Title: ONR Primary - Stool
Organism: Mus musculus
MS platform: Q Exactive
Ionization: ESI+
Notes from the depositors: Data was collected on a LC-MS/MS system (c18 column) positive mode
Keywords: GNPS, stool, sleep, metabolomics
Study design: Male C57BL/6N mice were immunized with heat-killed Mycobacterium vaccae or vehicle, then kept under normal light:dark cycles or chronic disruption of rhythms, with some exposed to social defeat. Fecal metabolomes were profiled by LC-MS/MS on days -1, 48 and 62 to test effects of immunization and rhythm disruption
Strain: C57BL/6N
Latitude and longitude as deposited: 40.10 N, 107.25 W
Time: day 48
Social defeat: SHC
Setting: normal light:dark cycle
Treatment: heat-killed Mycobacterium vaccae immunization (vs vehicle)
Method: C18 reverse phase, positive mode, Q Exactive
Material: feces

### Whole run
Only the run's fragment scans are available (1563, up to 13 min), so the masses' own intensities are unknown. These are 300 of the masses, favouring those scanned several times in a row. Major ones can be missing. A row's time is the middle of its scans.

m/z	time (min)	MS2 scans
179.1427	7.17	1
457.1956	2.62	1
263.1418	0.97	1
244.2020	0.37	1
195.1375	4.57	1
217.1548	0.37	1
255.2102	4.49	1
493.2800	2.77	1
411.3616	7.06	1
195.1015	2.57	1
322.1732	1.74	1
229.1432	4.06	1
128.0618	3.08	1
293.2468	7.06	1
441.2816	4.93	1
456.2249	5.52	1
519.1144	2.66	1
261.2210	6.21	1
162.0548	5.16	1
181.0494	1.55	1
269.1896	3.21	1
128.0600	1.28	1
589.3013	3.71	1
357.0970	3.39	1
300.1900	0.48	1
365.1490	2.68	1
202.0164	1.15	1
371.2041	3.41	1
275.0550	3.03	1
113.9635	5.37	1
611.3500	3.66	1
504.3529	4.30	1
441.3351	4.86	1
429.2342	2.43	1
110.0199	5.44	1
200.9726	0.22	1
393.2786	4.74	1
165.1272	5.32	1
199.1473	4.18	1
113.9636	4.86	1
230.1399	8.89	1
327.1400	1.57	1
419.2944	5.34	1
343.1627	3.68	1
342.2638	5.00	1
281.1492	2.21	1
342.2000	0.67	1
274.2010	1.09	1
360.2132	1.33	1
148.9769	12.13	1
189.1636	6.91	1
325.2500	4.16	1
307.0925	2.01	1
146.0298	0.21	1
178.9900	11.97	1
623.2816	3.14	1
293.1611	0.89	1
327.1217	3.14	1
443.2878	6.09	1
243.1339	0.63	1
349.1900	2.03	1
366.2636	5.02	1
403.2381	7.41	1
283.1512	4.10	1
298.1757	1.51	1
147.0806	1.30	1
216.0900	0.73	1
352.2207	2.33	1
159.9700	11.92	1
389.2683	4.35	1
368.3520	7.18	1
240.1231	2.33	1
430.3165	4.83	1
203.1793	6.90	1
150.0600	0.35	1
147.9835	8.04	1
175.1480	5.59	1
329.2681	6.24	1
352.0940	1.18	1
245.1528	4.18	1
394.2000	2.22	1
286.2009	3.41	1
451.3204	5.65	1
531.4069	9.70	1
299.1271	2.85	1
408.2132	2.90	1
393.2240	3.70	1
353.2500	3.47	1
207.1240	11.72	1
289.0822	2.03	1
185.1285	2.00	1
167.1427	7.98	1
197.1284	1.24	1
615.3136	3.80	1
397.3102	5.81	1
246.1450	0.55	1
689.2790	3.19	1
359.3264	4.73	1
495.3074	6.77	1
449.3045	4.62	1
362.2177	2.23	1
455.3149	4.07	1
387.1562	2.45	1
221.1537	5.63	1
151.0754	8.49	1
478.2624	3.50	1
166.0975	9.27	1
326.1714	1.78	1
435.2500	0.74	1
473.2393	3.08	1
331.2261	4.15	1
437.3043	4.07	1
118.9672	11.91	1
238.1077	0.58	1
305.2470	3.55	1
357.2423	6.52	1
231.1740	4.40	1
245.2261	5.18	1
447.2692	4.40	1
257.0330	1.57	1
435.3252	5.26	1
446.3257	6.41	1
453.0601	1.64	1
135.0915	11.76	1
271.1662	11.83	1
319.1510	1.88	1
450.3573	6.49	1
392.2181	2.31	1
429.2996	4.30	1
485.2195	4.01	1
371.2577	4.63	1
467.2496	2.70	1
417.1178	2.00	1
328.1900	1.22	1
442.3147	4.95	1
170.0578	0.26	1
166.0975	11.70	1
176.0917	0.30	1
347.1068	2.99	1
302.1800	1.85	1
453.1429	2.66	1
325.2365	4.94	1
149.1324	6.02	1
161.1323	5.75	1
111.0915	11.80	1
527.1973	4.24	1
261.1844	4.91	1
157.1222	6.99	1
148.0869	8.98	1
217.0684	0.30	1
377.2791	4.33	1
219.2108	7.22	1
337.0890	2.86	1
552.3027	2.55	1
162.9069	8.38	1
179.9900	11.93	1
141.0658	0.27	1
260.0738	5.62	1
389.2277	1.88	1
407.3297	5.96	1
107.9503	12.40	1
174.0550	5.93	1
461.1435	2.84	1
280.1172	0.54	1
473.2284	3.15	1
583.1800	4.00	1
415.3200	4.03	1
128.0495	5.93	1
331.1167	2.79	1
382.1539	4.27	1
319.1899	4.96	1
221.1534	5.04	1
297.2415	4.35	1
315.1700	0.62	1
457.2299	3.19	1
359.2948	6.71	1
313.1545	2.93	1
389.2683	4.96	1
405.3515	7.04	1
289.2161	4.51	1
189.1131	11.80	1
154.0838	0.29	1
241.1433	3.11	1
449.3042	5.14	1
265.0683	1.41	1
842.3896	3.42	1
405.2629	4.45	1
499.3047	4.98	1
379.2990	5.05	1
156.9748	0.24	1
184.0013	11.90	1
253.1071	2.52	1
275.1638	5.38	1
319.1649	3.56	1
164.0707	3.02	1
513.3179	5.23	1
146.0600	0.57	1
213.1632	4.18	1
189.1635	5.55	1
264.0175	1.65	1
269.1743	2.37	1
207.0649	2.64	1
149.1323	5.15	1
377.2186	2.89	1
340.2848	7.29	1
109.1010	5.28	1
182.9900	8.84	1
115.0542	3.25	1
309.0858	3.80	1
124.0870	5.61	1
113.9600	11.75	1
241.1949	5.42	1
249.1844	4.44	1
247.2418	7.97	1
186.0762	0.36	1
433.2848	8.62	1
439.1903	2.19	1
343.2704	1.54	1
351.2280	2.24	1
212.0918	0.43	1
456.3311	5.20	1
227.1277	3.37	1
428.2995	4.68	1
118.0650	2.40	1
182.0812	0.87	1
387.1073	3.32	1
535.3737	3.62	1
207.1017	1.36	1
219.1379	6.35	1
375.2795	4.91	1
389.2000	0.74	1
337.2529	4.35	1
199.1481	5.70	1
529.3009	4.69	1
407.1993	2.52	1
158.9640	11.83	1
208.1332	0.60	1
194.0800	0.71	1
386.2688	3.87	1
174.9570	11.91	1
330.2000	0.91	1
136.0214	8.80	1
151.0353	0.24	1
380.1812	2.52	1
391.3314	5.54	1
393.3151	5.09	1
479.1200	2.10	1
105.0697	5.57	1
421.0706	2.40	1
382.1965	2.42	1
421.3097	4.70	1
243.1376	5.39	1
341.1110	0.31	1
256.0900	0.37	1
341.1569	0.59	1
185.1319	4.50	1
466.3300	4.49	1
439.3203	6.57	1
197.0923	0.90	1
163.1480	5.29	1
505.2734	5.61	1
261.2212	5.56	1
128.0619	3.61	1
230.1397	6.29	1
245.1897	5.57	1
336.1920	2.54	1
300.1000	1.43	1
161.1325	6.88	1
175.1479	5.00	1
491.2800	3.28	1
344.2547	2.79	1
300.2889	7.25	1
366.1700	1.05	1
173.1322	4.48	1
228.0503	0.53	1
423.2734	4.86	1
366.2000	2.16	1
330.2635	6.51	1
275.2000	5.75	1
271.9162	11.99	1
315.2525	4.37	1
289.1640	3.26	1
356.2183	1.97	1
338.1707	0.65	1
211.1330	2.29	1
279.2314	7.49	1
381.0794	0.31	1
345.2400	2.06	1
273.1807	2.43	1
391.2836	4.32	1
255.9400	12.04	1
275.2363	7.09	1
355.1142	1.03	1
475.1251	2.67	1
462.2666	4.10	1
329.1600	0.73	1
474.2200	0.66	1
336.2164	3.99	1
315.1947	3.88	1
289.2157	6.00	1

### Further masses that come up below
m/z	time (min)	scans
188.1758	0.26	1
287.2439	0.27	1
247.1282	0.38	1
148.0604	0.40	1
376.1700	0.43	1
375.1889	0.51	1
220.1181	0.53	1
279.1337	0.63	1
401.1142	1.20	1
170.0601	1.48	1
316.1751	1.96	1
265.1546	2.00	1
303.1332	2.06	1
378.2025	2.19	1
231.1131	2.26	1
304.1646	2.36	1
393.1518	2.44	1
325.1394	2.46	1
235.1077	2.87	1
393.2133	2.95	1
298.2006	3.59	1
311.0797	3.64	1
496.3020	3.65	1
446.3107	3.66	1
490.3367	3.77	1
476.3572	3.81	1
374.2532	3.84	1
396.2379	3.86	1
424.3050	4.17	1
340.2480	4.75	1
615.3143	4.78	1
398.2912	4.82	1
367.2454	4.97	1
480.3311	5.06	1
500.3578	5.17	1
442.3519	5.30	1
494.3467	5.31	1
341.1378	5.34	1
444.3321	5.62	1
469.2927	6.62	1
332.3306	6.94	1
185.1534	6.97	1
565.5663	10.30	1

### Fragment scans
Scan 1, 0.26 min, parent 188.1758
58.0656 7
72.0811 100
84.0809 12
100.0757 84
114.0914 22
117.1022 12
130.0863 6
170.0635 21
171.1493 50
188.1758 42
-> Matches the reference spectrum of N1-Acetylspermidine. Formula C9H21N3O, ion [M+H]+, structure CC(=O)NCCCNCCCCN.
Peak formulas, by exact mass:
  58.0656 C3H8N+ loss of C6H14N2O
  72.0811 C4H10N+ (piece *CCCCN)
  84.0809 C5H10N+ loss of C4H12N2O
  100.0757 C5H10NO+ (piece *CCCNC(C)=O)
  114.0914 C6H12NO+ loss of C3H10N2
  117.1022 C5H13N2O+ (piece *NCCCNC(C)=O)
  171.1493 C9H19N2O+ loss of NH3
  188.1758 C9H22N3O+ precursor

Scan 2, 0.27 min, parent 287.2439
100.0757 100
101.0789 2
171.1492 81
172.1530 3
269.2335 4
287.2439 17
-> [M+H]+ of C14H30N4O2, probably N1,N12-Diacetylspermine, CC(=O)NCCCNCCCCNCCCNC(C)=O. (p = 0.73). Likely class: Carboximidic acids and derivatives.
Chance of each structure for C14H30N4O2 [M+H]+:
  0.73 N1,N12-Diacetylspermine, CC(=O)NCCCNCCCCNCCCNC(C)=O
  0.27 something else
Peak formulas, by exact mass:
  100.0757 C5H10NO+ (piece *CCCNC(C)=O)
  171.1492 C9H19N2O+ (piece *CCCCNCCCNC(C)=O)
  287.2439 C14H31N4O2+ precursor

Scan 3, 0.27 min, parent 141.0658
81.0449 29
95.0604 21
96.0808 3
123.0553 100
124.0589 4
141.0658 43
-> [M+H]+ of C6H8N2O2; best candidate, uncertain: imidazole propionate, O=C(O)CCc1c[nH]cn1. (p = 0.53). Likely class: Azoles.
Chance of each structure for C6H8N2O2 [M+H]+:
  0.53 imidazole propionate, O=C(O)CCc1c[nH]cn1
  0.05 2-(1,2-dihydropyrazin-2-yl)acetic acid, O=C(O)CC1C=NC=CN1
  0.42 something else
Peak formulas, by exact mass:
  81.0449 C4H5N2+ loss of C2H4O2
  95.0604 C5H7N2+ loss of CH2O2
  123.0553 C6H7N2O+ loss of H2O
  141.0658 C6H9N2O2+ precursor

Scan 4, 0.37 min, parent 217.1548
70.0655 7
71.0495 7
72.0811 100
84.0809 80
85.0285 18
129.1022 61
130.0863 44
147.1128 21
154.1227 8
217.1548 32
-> [M+H]+ of C10H20N2O3; best candidate, uncertain: Lys-C4:0, CCCC(=O)NC(CCCCN)C(=O)O. (p = 0.55). Likely class: Carboxylic acids and derivatives.
Chance of each structure for C10H20N2O3 [M+H]+:
  0.55 Lys-C4:0, CCCC(=O)NC(CCCCN)C(=O)O
  0.04 C4:0 N-Acyl Lysine, CCCC(=O)NCCCCC(N)C(=O)O
  0.41 something else
Peak formulas, by exact mass:
  70.0655 C4H8N+ loss of C6H13NO3
  71.0495 C4H7O+ loss of C6H14N2O2
  72.0811 C4H10N+ loss of C6H11NO3
  84.0809 C5H10N+ loss of C5H11NO3
  85.0285 C4H5O2+ loss of C6H16N2O
  129.1022 C6H13N2O+ loss of C4H8O2
  130.0863 C6H12NO2+ loss of C4H9NO
  147.1128 C6H15N2O2+ loss of C4H6O
  154.1227 C9H16NO+ loss of CH5NO2
  217.1548 C10H21N2O3+ precursor

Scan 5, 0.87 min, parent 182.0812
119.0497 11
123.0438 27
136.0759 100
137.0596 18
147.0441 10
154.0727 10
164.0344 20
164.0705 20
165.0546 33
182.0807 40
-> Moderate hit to Tyrosine, NC(Cc1ccc(O)cc1)C(=O)O; C9H11NO3 as [M+H]+. The formula is firmer than the structure.
Peak formulas, by exact mass:
  119.0497 C8H7O+ loss of CH5NO2
  123.0438 C7H7O2+ loss of C2H5NO
  136.0759 C8H10NO+ loss of CH2O2
  147.0441 C9H7O2+ loss of H2O + NH3
  165.0546 C9H9O3+ loss of NH3
  182.0807 C9H12NO3+ precursor

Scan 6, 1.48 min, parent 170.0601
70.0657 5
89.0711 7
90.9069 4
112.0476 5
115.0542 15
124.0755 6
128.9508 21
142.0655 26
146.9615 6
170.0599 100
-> [M+H-H2O]+ of C11H9NO2; a weak lead is Indoleacrylic acid, O=C(O)C=Cc1c[nH]c2ccccc12 or something close to it.

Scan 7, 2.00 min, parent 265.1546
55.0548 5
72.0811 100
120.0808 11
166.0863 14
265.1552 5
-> Likely Valylphenylalanine, CC(C)C(N)C(=O)NC(Cc1ccccc1)C(=O)O or a close isomer (C14H20N2O3, [M+H]+). (p = 0.77). Likely class: Carboxylic acids and derivatives.
Peak formulas, by exact mass:
  55.0548 C4H7+
  72.0811 C4H10N+ loss of C10H11NO3
  120.0808 C8H10N+ loss of C6H11NO3
  166.0863 C9H12NO2+ loss of C5H9NO
  265.1552 C14H21N2O3+ precursor

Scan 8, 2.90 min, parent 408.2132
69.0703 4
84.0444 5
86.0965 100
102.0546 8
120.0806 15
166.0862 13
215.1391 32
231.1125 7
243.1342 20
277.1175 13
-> [M+H]+ of C20H29N3O6; a weak lead is Ile-Glu-Phe, CCC(C)C(N)C(=O)NC(CCC(=O)O)C(=O)NC(Cc1ccccc1)C(=O)O or something close to it. (p = 0.53).
Chance of each structure for C20H29N3O6 [M+H]+:
  0.34 Ile-Glu-Phe, CCC(C)C(N)C(=O)NC(CCC(=O)O)C(=O)NC(Cc1ccccc1)C(=O)O
  0.09 Leu-Glu-Phe, CC(C)CC(N)C(=O)NC(CCC(=O)O)C(=O)NC(Cc1ccccc1)C(=O)O
  0.04 Glu-Ile-Phe, CCC(C)C(NC(=O)C(N)CCC(=O)O)C(=O)NC(Cc1ccccc1)C(=O)O
  0.53 something else
Peak formulas, by exact mass:
  69.0703 C5H9+
  84.0444 C4H6NO+
  86.0965 C5H12N+
  102.0546 C4H8NO2+
  120.0806 C8H10N+
  166.0862 C9H12NO2+
  215.1391 C10H19N2O3+ loss of C10H11NO3
  231.1125 C13H15N2O2+ loss of C7H15NO4
  243.1342 C11H19N2O4+ loss of C9H11NO2
  277.1175 C14H17N2O4+ loss of C6H13NO2

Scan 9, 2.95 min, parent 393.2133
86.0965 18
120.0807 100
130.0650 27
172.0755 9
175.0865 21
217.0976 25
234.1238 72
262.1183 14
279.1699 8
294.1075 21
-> [M+H]+ of C19H28N4O5; a weak lead is Asn-Phe-Leu, CC(C)CC(NC(=O)C(Cc1ccccc1)NC(=O)C(N)CC(N)=O)C(=O)O or something close to it. (p = 0.53). Likely class: Polypeptides.
Chance of each structure for C19H28N4O5 [M+H]+:
  0.32 Asn-Phe-Leu, CC(C)CC(NC(=O)C(Cc1ccccc1)NC(=O)C(N)CC(N)=O)C(=O)O
  0.09 Asn-Phe-Ile, CCC(C)C(NC(=O)C(Cc1ccccc1)NC(=O)C(N)CC(N)=O)C(=O)O
  0.59 something else
Peak formulas, by exact mass:
  86.0965 C5H12N+
  120.0807 C8H10N+
  130.0650 C9H8N+
  172.0755 C11H10NO+
  175.0865 C10H11N2O+
  217.0976 C12H13N2O2+ loss of C7H16N2O3
  234.1238 C12H16N3O2+ loss of C7H13NO3
  262.1183 C13H16N3O3+ loss of C6H13NO2
  279.1699 C15H23N2O3+ loss of C4H6N2O2
  294.1075 C13H16N3O5+ loss of C6H13N

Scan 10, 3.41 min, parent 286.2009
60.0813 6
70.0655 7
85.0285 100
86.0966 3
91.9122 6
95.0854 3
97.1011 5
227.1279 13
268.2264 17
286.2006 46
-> Fragments are those of a acylcarnitine. Mass fits CAR 8:1, C15H27NO4, as [M+H]+.
Peak formulas, by exact mass:
  60.0813 C3H10N+
  70.0655 C4H8N+
  85.0285 C4H5O2+
  97.1011 C7H13+ loss of C8H15NO4
  227.1279 C12H19O4+ loss of C3H9N
  286.2006 C15H28NO4+ precursor

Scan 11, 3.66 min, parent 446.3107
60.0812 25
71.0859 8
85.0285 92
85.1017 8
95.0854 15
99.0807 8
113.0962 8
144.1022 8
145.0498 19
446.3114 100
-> Likely the lipid CAR 16:1;O3 (C23H43NO7, [M+H]+). (p = 0.86).
Peak formulas, by exact mass:
  60.0812 C3H10N+
  71.0859 C5H11+
  85.0285 C4H5O2+
  85.1017 C6H13+
  95.0854 C7H11+
  99.0807 C6H11O+
  113.0962 C7H13O+
  144.1022 C7H14NO2+
  145.0498 C6H9O4+
  446.3114 C23H44NO7+ precursor

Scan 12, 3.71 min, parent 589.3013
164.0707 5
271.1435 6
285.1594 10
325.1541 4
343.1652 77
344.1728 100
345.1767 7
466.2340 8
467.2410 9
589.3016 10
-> [M+H]+ of C33H40N4O6; best candidate, uncertain: C=CC1=C(C)C(CC2=NC(=Cc3[nH]c(CC4NC(=O)C(C)=C4CC)c(C)c3CCC(=O)O)C(CCC(=O)O)=C2C)NC1=O. (p = 0.53). Likely class: Tetrapyrroles and derivatives.
Chance of each structure for C33H40N4O6 [M+H]+:
  0.53 C=CC1=C(C)C(CC2=NC(=Cc3[nH]c(CC4NC(=O)C(C)=C4CC)c(C)c3CCC(=O)O)C(CCC(=O)O)=C2C)NC1=O
  0.47 something else
Peak formulas, by exact mass:
  164.0707 C9H10NO2+
  271.1435 C16H19N2O2+
  285.1594 C17H21N2O2+
  325.1541 C19H21N2O3+
  343.1652 C19H23N2O4+
  344.1728 C19H24N2O4+•
  466.2340 C26H32N3O5+ loss of C7H9NO
  589.3016 C33H41N4O6+ precursor

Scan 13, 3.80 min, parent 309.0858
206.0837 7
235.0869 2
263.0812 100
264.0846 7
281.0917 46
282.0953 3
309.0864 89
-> [M+H]+ of C17H12N2O4, probably Flazin, O=C(O)c1cc2c([nH]c3ccccc32)c(-c2ccc(CO)o2)n1. (p = 0.76).
Chance of each structure for C17H12N2O4 [M+H]+:
  0.76 Flazin, O=C(O)c1cc2c([nH]c3ccccc32)c(-c2ccc(CO)o2)n1
  0.24 something else
Peak formulas, by exact mass:
  263.0812 C16H11N2O2+ loss of CH2O2
  281.0917 C16H13N2O3+ loss of CO
  309.0864 C17H13N2O4+ precursor

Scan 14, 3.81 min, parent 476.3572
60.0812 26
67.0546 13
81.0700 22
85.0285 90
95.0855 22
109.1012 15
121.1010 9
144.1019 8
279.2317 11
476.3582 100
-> A weak lead: CAR 18:0;O3, C25H49NO7, [M+H]+. (p = 0.82).
Peak formulas, by exact mass:
  60.0812 C3H10N+
  67.0546 C5H7+
  81.0700 C6H9+
  85.0285 C4H5O2+
  95.0855 C7H11+
  109.1012 C8H13+
  121.1010 C9H13+
  144.1019 C7H14NO2+
  476.3582 C25H50NO7+ precursor

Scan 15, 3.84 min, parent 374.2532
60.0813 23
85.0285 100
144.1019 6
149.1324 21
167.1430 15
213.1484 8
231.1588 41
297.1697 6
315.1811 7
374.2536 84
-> Lipid: CAR 12:1;O2 (C19H35NO6, [M+H]+).
Peak formulas, by exact mass:
  60.0813 C3H10N+
  85.0285 C4H5O2+
  144.1019 C7H14NO2+
  149.1324 C11H17+
  167.1430 C11H19O+
  213.1484 C12H21O3+ loss of C7H15NO3
  231.1588 C12H23O4+ loss of C7H13NO2
  297.1697 C16H25O5+
  315.1811 C16H27O6+ loss of C3H9N
  374.2536 C19H36NO6+ precursor

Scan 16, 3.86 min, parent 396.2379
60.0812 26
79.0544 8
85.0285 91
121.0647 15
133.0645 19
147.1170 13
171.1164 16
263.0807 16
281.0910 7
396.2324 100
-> Level 3: CAR 14:4;O2 | C21H33NO6 | [M+H]+.
Peak formulas, by exact mass:
  60.0812 C3H10N+
  79.0544 C6H7+
  85.0285 C4H5O2+
  121.0647 C8H9O+
  133.0645 C9H9O+
  147.1170 C11H15+
  171.1164 C13H15+

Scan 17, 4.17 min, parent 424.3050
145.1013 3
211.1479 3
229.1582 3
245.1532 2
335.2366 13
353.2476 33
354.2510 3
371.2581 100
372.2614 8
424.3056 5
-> Likely 3-Dehydrocholic acid, CC(CCC(=O)O)C1CCC2C3C(O)CC4CC(=O)CCC4(C)C3CC(O)C12C or a close isomer (C24H38O5, [M+NH4]+). (p = 0.88). Likely class: Steroids and steroid derivatives.
Chance of each structure for C24H38O5 [M+NH4]+:
  0.39 3-Dehydrocholic acid, CC(CCC(=O)O)C1CCC2C3C(O)CC4CC(=O)CCC4(C)C3CC(O)C12C
  0.61 something else
Peak formulas, by exact mass:
  335.2366 C24H31O+
  353.2476 C24H33O2+
  371.2581 C24H35O3+ loss of 2 H2O + NH3
  424.3056 C24H42NO5+ precursor

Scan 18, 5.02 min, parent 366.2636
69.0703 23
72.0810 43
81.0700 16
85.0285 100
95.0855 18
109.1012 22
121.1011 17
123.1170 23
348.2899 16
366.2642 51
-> acylcarnitine; CAR 14:3; C21H35NO4; [M+H]+.
Peak formulas, by exact mass:
  69.0703 C5H9+
  72.0810 C4H10N+
  81.0700 C6H9+
  85.0285 C4H5O2+
  95.0855 C7H11+
  109.1012 C8H13+
  121.1011 C9H13+
  123.1170 C9H15+
  366.2642 C21H36NO4+ precursor

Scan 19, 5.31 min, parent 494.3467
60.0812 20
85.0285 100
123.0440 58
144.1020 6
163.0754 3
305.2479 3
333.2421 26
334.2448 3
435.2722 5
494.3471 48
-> CAR 21:4;O2, C28H47NO6, [M+H]+; acylcarnitine by its class-specific fragments.
Peak formulas, by exact mass:
  60.0812 C3H10N+
  85.0285 C4H5O2+
  123.0440 C7H7O2+
  144.1020 C7H14NO2+
  333.2421 C21H33O3+ loss of C7H15NO3
  435.2722 C25H39O6+ loss of C3H9N
  494.3471 C28H48NO6+ precursor

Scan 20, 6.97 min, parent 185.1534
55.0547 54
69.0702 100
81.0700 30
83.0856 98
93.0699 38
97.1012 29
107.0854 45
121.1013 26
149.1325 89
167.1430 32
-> Likely delta-Undecalactone, CCCCCCC1CCCC(=O)O1 or a close isomer (C11H20O2, [M+H]+). (p = 0.80).
Chance of each structure:
  0.31 delta-Undecalactone, CCCCCCC1CCCC(=O)O1 as [M+H]+
  0.06 11-hydroxyundecanoic acid, O=C(O)CCCCCCCCCCO as [M+H-H2O]+
  0.04 CCCCCCC1(C)CCC(=O)O1 as [M+H]+
  0.59 something else
Peak formulas, by exact mass:
  55.0547 C4H7+ loss of C7H14O2
  69.0702 C5H9+ loss of C6H12O2
  81.0700 C6H9+ loss of C5H12O2
  83.0856 C6H11+ loss of C5H10O2
  93.0699 C7H9+
  97.1012 C7H13+ loss of C4H8O2
  107.0854 C8H11+
  121.1013 C9H13+
  149.1325 C11H17+ loss of 2 H2O
  167.1430 C11H19O+ loss of H2O

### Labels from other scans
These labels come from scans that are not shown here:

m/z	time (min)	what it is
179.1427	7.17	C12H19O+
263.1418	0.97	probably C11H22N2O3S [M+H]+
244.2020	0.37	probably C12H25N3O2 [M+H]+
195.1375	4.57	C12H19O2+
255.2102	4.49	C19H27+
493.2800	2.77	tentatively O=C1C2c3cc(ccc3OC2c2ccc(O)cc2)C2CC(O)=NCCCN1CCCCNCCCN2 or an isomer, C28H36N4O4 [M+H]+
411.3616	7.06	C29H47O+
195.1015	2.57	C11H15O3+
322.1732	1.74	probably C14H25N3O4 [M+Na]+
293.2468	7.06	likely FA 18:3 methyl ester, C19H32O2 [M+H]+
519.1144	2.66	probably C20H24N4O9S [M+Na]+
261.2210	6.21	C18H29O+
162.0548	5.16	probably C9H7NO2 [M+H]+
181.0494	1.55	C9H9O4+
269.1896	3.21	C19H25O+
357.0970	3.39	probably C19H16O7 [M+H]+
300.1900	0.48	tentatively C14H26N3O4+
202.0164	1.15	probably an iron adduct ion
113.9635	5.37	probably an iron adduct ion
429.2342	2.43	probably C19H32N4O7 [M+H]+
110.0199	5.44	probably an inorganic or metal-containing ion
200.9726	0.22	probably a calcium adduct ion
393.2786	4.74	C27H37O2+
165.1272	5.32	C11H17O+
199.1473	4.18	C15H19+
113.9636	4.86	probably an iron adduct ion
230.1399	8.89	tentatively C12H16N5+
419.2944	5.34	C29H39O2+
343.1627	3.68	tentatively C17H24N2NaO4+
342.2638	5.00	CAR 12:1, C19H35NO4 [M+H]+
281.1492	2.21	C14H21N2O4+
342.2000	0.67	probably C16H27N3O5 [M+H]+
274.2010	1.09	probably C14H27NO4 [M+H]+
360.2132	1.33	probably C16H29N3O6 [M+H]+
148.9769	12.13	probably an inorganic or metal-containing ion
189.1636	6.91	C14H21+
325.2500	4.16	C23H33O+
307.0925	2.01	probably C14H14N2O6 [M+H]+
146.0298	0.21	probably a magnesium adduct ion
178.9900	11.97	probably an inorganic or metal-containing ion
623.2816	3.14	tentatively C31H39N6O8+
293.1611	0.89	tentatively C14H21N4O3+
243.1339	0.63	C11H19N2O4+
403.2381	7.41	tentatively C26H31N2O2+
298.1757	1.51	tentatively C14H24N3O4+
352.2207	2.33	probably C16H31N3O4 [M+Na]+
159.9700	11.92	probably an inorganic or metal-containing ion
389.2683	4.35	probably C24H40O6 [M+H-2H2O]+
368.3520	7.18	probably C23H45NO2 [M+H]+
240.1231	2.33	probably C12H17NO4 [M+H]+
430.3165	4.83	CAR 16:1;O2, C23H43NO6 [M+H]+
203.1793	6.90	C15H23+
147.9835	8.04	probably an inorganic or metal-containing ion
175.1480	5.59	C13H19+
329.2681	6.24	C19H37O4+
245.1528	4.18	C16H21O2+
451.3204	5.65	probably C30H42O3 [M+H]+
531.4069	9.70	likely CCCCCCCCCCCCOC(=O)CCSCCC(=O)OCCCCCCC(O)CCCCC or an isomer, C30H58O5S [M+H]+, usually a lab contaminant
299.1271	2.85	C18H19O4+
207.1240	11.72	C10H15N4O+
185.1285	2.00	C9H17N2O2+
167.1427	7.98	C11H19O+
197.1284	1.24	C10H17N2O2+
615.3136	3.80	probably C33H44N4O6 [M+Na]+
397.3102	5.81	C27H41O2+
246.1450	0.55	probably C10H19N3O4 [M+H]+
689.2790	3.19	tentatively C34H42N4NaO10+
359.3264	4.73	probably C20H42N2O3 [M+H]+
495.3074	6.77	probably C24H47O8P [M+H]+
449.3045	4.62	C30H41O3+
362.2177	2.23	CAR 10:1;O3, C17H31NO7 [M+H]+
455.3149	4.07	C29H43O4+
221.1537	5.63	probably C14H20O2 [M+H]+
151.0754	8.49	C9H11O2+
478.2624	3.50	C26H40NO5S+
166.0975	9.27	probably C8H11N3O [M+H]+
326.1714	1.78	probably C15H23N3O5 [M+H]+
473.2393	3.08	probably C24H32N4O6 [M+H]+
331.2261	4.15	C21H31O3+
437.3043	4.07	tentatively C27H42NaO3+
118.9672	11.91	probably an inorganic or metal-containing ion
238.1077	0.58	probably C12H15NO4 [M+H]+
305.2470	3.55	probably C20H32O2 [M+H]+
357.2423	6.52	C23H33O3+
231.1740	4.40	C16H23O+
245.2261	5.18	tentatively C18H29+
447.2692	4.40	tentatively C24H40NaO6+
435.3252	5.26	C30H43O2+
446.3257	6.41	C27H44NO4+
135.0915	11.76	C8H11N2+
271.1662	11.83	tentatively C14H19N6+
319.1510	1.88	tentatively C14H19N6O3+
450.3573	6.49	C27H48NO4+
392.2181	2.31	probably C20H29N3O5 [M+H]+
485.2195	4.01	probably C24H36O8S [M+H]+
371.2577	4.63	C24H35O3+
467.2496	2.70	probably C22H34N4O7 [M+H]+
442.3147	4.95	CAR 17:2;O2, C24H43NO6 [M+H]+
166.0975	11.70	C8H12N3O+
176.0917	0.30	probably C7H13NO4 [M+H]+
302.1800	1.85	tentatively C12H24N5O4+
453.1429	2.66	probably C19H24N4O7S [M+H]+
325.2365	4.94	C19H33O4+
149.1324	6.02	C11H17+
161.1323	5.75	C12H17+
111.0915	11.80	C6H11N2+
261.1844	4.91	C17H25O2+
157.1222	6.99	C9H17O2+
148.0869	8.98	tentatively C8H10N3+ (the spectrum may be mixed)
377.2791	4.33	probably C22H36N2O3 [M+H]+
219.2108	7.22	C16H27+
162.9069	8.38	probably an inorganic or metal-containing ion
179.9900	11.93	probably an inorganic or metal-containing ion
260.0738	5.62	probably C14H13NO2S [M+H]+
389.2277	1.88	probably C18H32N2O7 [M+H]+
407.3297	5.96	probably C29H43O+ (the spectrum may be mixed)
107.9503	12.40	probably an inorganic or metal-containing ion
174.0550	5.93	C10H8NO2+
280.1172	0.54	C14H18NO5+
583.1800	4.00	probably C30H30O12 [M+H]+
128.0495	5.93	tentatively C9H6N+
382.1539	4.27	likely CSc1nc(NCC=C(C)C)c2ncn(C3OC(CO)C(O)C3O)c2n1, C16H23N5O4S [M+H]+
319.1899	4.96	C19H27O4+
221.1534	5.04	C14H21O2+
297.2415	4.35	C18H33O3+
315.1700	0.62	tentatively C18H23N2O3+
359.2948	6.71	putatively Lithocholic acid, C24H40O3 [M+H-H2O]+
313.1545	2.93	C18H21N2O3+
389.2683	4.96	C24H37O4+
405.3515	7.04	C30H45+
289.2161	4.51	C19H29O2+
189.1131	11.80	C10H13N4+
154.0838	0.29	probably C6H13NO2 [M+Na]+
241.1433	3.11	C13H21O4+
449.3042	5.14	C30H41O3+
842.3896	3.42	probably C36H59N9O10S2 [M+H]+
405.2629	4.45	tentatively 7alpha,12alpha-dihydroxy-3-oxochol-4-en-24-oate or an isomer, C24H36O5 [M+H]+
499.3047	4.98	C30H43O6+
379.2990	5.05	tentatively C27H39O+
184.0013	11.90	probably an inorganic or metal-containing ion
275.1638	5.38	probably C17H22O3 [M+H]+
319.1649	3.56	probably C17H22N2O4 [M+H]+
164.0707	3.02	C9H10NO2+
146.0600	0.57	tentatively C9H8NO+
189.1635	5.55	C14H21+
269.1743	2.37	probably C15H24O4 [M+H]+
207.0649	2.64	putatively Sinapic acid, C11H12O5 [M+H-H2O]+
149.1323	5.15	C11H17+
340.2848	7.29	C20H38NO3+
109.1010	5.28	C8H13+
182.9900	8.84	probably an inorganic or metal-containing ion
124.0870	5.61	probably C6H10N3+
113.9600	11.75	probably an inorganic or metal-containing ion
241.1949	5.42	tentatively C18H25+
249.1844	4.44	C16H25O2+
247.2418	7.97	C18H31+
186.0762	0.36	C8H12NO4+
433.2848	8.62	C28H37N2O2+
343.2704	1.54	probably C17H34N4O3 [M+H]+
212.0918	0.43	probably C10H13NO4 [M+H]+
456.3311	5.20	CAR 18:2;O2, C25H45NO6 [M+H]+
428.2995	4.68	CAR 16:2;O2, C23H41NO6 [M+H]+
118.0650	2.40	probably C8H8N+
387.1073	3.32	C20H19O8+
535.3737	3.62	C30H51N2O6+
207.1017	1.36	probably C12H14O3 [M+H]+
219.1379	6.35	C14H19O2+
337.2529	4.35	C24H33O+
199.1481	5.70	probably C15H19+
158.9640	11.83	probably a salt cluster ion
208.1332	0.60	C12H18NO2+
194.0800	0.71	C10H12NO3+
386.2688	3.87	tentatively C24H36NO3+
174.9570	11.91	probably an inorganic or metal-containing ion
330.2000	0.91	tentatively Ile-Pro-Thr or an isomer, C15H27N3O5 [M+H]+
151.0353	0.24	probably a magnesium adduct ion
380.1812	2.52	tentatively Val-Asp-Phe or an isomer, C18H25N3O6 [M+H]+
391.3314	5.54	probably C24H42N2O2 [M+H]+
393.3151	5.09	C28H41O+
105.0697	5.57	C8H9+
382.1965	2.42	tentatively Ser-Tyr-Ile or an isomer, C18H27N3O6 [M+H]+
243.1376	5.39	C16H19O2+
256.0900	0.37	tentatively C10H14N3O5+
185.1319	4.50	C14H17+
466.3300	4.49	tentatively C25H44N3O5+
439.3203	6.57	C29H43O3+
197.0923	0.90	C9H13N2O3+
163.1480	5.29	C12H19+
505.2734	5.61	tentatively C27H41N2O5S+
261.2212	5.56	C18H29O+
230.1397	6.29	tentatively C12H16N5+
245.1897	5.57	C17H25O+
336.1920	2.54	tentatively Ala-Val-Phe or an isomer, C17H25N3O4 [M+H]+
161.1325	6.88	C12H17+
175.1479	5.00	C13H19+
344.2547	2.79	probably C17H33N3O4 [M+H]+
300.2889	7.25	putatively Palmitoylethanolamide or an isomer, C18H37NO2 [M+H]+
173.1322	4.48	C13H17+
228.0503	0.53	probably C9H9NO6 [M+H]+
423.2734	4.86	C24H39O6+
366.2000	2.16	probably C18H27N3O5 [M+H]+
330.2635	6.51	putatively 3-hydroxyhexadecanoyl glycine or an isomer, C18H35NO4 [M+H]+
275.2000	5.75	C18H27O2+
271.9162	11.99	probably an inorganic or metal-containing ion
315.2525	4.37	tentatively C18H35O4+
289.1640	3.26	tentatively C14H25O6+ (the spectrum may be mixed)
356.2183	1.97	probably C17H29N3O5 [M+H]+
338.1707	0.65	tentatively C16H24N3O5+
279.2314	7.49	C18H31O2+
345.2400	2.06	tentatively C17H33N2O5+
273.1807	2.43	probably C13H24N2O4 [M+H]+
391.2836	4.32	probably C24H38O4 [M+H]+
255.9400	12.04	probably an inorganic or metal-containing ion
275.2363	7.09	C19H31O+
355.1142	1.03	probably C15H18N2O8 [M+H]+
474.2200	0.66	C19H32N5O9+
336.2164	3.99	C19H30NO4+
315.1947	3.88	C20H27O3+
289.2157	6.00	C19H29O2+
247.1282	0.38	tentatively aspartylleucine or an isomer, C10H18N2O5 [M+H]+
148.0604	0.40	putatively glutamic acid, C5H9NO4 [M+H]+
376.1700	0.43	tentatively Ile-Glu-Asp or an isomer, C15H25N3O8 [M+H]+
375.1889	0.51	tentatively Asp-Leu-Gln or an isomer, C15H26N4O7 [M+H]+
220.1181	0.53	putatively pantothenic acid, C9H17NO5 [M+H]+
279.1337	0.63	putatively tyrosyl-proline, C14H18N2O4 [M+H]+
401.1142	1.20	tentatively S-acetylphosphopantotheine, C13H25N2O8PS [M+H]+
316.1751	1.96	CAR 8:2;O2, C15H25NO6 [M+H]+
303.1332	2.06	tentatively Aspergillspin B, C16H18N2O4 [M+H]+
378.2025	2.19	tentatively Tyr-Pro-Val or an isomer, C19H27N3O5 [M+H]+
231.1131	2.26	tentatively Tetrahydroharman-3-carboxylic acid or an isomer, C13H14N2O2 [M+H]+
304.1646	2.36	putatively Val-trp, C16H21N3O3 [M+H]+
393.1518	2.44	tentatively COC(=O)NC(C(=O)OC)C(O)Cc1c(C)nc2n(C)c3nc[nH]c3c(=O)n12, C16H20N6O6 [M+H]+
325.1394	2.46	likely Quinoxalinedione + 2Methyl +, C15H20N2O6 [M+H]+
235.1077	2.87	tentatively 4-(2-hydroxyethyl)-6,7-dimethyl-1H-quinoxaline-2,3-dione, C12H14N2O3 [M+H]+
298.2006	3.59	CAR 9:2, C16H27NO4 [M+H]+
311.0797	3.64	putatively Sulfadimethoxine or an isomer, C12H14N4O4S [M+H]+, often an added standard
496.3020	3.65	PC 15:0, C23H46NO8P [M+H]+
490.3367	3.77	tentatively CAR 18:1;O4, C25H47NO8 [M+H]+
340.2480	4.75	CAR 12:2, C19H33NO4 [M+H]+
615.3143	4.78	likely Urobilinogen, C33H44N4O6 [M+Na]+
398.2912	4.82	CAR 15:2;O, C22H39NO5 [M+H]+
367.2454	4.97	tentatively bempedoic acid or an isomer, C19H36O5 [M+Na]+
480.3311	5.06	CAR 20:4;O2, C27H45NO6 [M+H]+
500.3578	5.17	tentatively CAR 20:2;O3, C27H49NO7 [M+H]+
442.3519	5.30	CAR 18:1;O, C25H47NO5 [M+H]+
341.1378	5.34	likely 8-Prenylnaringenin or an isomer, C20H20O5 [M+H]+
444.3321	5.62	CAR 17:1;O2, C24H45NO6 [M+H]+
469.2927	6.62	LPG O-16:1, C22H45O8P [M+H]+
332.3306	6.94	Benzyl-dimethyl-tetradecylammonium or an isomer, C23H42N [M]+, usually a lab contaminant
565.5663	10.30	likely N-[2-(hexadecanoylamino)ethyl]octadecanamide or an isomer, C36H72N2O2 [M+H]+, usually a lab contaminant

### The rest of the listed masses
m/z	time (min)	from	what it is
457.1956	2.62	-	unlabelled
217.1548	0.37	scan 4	tentatively Lys-C4:0, C10H20N2O3 [M+H]+
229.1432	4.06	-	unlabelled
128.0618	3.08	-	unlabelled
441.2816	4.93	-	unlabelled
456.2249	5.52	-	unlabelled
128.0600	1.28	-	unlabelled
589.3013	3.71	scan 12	tentatively C=CC1=C(C)C(CC2=NC(=Cc3[nH]c(CC4NC(=O)C(C)=C4CC)c(C)c3CCC(=O)O)C(CCC(=O)O)=C2C)NC1=O, C33H40N4O6 [M+H]+
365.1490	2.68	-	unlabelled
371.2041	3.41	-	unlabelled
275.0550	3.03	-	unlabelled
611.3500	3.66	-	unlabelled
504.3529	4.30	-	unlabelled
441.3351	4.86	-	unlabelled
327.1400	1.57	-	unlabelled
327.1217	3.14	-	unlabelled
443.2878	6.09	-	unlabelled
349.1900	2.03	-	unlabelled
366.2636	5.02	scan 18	CAR 14:3, C21H35NO4 [M+H]+
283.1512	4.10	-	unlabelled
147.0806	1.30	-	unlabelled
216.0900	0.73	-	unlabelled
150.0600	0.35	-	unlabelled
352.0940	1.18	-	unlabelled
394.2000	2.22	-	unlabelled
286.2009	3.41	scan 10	CAR 8:1, C15H27NO4 [M+H]+
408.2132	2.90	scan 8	tentatively Ile-Glu-Phe or an isomer, C20H29N3O6 [M+H]+
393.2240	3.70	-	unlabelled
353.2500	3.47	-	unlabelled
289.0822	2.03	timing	probably [M+H-H2O]+ of the molecule that gives 307.0925 (C14H14N2O6)
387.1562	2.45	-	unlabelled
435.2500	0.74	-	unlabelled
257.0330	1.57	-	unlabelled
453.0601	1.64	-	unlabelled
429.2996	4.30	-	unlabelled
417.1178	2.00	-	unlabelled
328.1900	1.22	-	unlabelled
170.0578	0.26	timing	probably [M+K]+ of the molecule that gives 154.0838 (C6H13NO2)
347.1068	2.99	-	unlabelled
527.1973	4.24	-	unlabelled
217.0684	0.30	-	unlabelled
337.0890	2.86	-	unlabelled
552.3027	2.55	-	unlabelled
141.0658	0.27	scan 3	tentatively imidazole propionate, C6H8N2O2 [M+H]+
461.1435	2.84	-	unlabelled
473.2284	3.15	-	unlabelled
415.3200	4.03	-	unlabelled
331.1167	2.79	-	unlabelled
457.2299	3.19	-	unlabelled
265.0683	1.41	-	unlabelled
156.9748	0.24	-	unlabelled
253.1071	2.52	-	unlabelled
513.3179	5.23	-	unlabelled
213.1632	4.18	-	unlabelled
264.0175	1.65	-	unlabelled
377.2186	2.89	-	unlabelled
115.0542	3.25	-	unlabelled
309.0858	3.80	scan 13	likely Flazin, C17H12N2O4 [M+H]+
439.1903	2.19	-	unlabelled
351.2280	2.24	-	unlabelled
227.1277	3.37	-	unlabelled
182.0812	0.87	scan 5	tentatively Tyrosine or an isomer, C9H11NO3 [M+H]+
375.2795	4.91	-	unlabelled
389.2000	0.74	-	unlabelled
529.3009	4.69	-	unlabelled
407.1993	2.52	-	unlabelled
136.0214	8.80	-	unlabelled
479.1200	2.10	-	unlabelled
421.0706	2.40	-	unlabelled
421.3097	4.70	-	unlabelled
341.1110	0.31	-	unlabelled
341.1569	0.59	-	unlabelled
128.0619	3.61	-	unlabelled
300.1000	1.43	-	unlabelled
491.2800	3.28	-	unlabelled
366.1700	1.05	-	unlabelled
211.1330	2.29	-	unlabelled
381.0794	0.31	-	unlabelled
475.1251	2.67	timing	probably [M+Na]+ of the molecule that gives 453.1429 (C19H24N4O7S)
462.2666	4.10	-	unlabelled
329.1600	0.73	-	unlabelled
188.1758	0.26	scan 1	putatively N1-Acetylspermidine, C9H21N3O [M+H]+
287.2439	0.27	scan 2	likely N1,N12-Diacetylspermine, C14H30N4O2 [M+H]+
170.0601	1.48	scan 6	tentatively Indoleacrylic acid or an isomer, C11H9NO2 [M+H-H2O]+
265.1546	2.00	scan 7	likely Valylphenylalanine or an isomer, C14H20N2O3 [M+H]+
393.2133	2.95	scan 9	tentatively Asn-Phe-Leu or an isomer, C19H28N4O5 [M+H]+
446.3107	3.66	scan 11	likely CAR 16:1;O3, C23H43NO7 [M+H]+
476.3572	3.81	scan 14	tentatively CAR 18:0;O3, C25H49NO7 [M+H]+
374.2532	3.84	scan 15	CAR 12:1;O2, C19H35NO6 [M+H]+
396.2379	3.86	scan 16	CAR 14:4;O2, C21H33NO6 [M+H]+
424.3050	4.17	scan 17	likely 3-Dehydrocholic acid or an isomer, C24H38O5 [M+NH4]+
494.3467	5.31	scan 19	CAR 21:4;O2, C28H47NO6 [M+H]+
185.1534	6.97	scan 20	likely delta-Undecalactone or an isomer, C11H20O2 [M+H]+

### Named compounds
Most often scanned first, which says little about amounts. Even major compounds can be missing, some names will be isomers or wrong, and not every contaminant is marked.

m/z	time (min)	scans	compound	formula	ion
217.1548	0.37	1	tentatively Lys-C4:0	C10H20N2O3	[M+H]+
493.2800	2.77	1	tentatively O=C1C2c3cc(ccc3OC2c2ccc(O)cc2)C2CC(O)=NCCCN1CCCCNCCCN2 or an isomer	C28H36N4O4	[M+H]+
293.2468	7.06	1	likely FA 18:3 methyl ester	C19H32O2	[M+H]+
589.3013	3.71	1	tentatively C=CC1=C(C)C(CC2=NC(=Cc3[nH]c(CC4NC(=O)C(C)=C4CC)c(C)c3CCC(=O)O)C(CCC(=O)O)=C2C)NC1=O	C33H40N4O6	[M+H]+
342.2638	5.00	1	CAR 12:1	C19H35NO4	[M+H]+
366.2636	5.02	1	CAR 14:3	C21H35NO4	[M+H]+
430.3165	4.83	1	CAR 16:1;O2	C23H43NO6	[M+H]+
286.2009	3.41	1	CAR 8:1	C15H27NO4	[M+H]+
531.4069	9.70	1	likely CCCCCCCCCCCCOC(=O)CCSCCC(=O)OCCCCCCC(O)CCCCC or an isomer, usually a lab contaminant	C30H58O5S	[M+H]+
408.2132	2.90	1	tentatively Ile-Glu-Phe or an isomer	C20H29N3O6	[M+H]+
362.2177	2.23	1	CAR 10:1;O3	C17H31NO7	[M+H]+
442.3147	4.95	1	CAR 17:2;O2	C24H43NO6	[M+H]+
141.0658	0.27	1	tentatively imidazole propionate	C6H8N2O2	[M+H]+
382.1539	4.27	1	likely CSc1nc(NCC=C(C)C)c2ncn(C3OC(CO)C(O)C3O)c2n1	C16H23N5O4S	[M+H]+
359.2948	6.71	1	putatively Lithocholic acid	C24H40O3	[M+H-H2O]+
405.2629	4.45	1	tentatively 7alpha,12alpha-dihydroxy-3-oxochol-4-en-24-oate or an isomer	C24H36O5	[M+H]+
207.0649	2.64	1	putatively Sinapic acid	C11H12O5	[M+H-H2O]+
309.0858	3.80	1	likely Flazin	C17H12N2O4	[M+H]+
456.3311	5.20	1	CAR 18:2;O2	C25H45NO6	[M+H]+
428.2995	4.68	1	CAR 16:2;O2	C23H41NO6	[M+H]+
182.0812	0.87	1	tentatively Tyrosine or an isomer	C9H11NO3	[M+H]+
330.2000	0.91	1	tentatively Ile-Pro-Thr or an isomer	C15H27N3O5	[M+H]+
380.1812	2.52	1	tentatively Val-Asp-Phe or an isomer	C18H25N3O6	[M+H]+
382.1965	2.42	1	tentatively Ser-Tyr-Ile or an isomer	C18H27N3O6	[M+H]+
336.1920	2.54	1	tentatively Ala-Val-Phe or an isomer	C17H25N3O4	[M+H]+
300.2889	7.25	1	putatively Palmitoylethanolamide or an isomer	C18H37NO2	[M+H]+
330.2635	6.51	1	putatively 3-hydroxyhexadecanoyl glycine or an isomer	C18H35NO4	[M+H]+
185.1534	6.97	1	likely delta-Undecalactone or an isomer	C11H20O2	[M+H]+
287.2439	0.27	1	likely N1,N12-Diacetylspermine	C14H30N4O2	[M+H]+
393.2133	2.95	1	tentatively Asn-Phe-Leu or an isomer	C19H28N4O5	[M+H]+
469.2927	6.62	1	LPG O-16:1	C22H45O8P	[M+H]+
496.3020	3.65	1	PC 15:0	C23H46NO8P	[M+H]+
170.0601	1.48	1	tentatively Indoleacrylic acid or an isomer	C11H9NO2	[M+H-H2O]+
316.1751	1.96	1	CAR 8:2;O2	C15H25NO6	[M+H]+
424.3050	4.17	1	likely 3-Dehydrocholic acid or an isomer	C24H38O5	[M+NH4]+
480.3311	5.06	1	CAR 20:4;O2	C27H45NO6	[M+H]+
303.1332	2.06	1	tentatively Aspergillspin B	C16H18N2O4	[M+H]+
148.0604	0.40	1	putatively glutamic acid	C5H9NO4	[M+H]+
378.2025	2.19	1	tentatively Tyr-Pro-Val or an isomer	C19H27N3O5	[M+H]+
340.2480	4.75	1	CAR 12:2	C19H33NO4	[M+H]+
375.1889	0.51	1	tentatively Asp-Leu-Gln or an isomer	C15H26N4O7	[M+H]+
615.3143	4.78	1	likely Urobilinogen	C33H44N4O6	[M+Na]+
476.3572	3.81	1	tentatively CAR 18:0;O3	C25H49NO7	[M+H]+
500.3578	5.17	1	tentatively CAR 20:2;O3	C27H49NO7	[M+H]+
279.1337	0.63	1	putatively tyrosyl-proline	C14H18N2O4	[M+H]+
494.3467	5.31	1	CAR 21:4;O2	C28H47NO6	[M+H]+
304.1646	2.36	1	putatively Val-trp	C16H21N3O3	[M+H]+
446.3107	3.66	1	likely CAR 16:1;O3	C23H43NO7	[M+H]+
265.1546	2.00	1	likely Valylphenylalanine or an isomer	C14H20N2O3	[M+H]+
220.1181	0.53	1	putatively pantothenic acid	C9H17NO5	[M+H]+
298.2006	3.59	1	CAR 9:2	C16H27NO4	[M+H]+
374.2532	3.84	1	CAR 12:1;O2	C19H35NO6	[M+H]+
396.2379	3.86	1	CAR 14:4;O2	C21H33NO6	[M+H]+
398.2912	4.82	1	CAR 15:2;O	C22H39NO5	[M+H]+
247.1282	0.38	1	tentatively aspartylleucine or an isomer	C10H18N2O5	[M+H]+
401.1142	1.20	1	tentatively S-acetylphosphopantotheine	C13H25N2O8PS	[M+H]+
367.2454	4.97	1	tentatively bempedoic acid or an isomer	C19H36O5	[M+Na]+
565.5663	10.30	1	likely N-[2-(hexadecanoylamino)ethyl]octadecanamide or an isomer, usually a lab contaminant	C36H72N2O2	[M+H]+
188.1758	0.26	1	putatively N1-Acetylspermidine	C9H21N3O	[M+H]+
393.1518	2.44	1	tentatively COC(=O)NC(C(=O)OC)C(O)Cc1c(C)nc2n(C)c3nc[nH]c3c(=O)n12	C16H20N6O6	[M+H]+
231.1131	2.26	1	tentatively Tetrahydroharman-3-carboxylic acid or an isomer	C13H14N2O2	[M+H]+
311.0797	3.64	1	putatively Sulfadimethoxine or an isomer, often an added standard	C12H14N4O4S	[M+H]+
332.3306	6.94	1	Benzyl-dimethyl-tetradecylammonium or an isomer, usually a lab contaminant	C23H42N	[M]+
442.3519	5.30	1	CAR 18:1;O	C25H47NO5	[M+H]+
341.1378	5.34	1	likely 8-Prenylnaringenin or an isomer	C20H20O5	[M+H]+
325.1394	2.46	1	likely Quinoxalinedione + 2Methyl +	C15H20N2O6	[M+H]+
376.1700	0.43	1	tentatively Ile-Glu-Asp or an isomer	C15H25N3O8	[M+H]+
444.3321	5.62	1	CAR 17:1;O2	C24H45NO6	[M+H]+
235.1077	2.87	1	tentatively 4-(2-hydroxyethyl)-6,7-dimethyl-1H-quinoxaline-2,3-dione	C12H14N2O3	[M+H]+
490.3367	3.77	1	tentatively CAR 18:1;O4	C25H47NO8	[M+H]+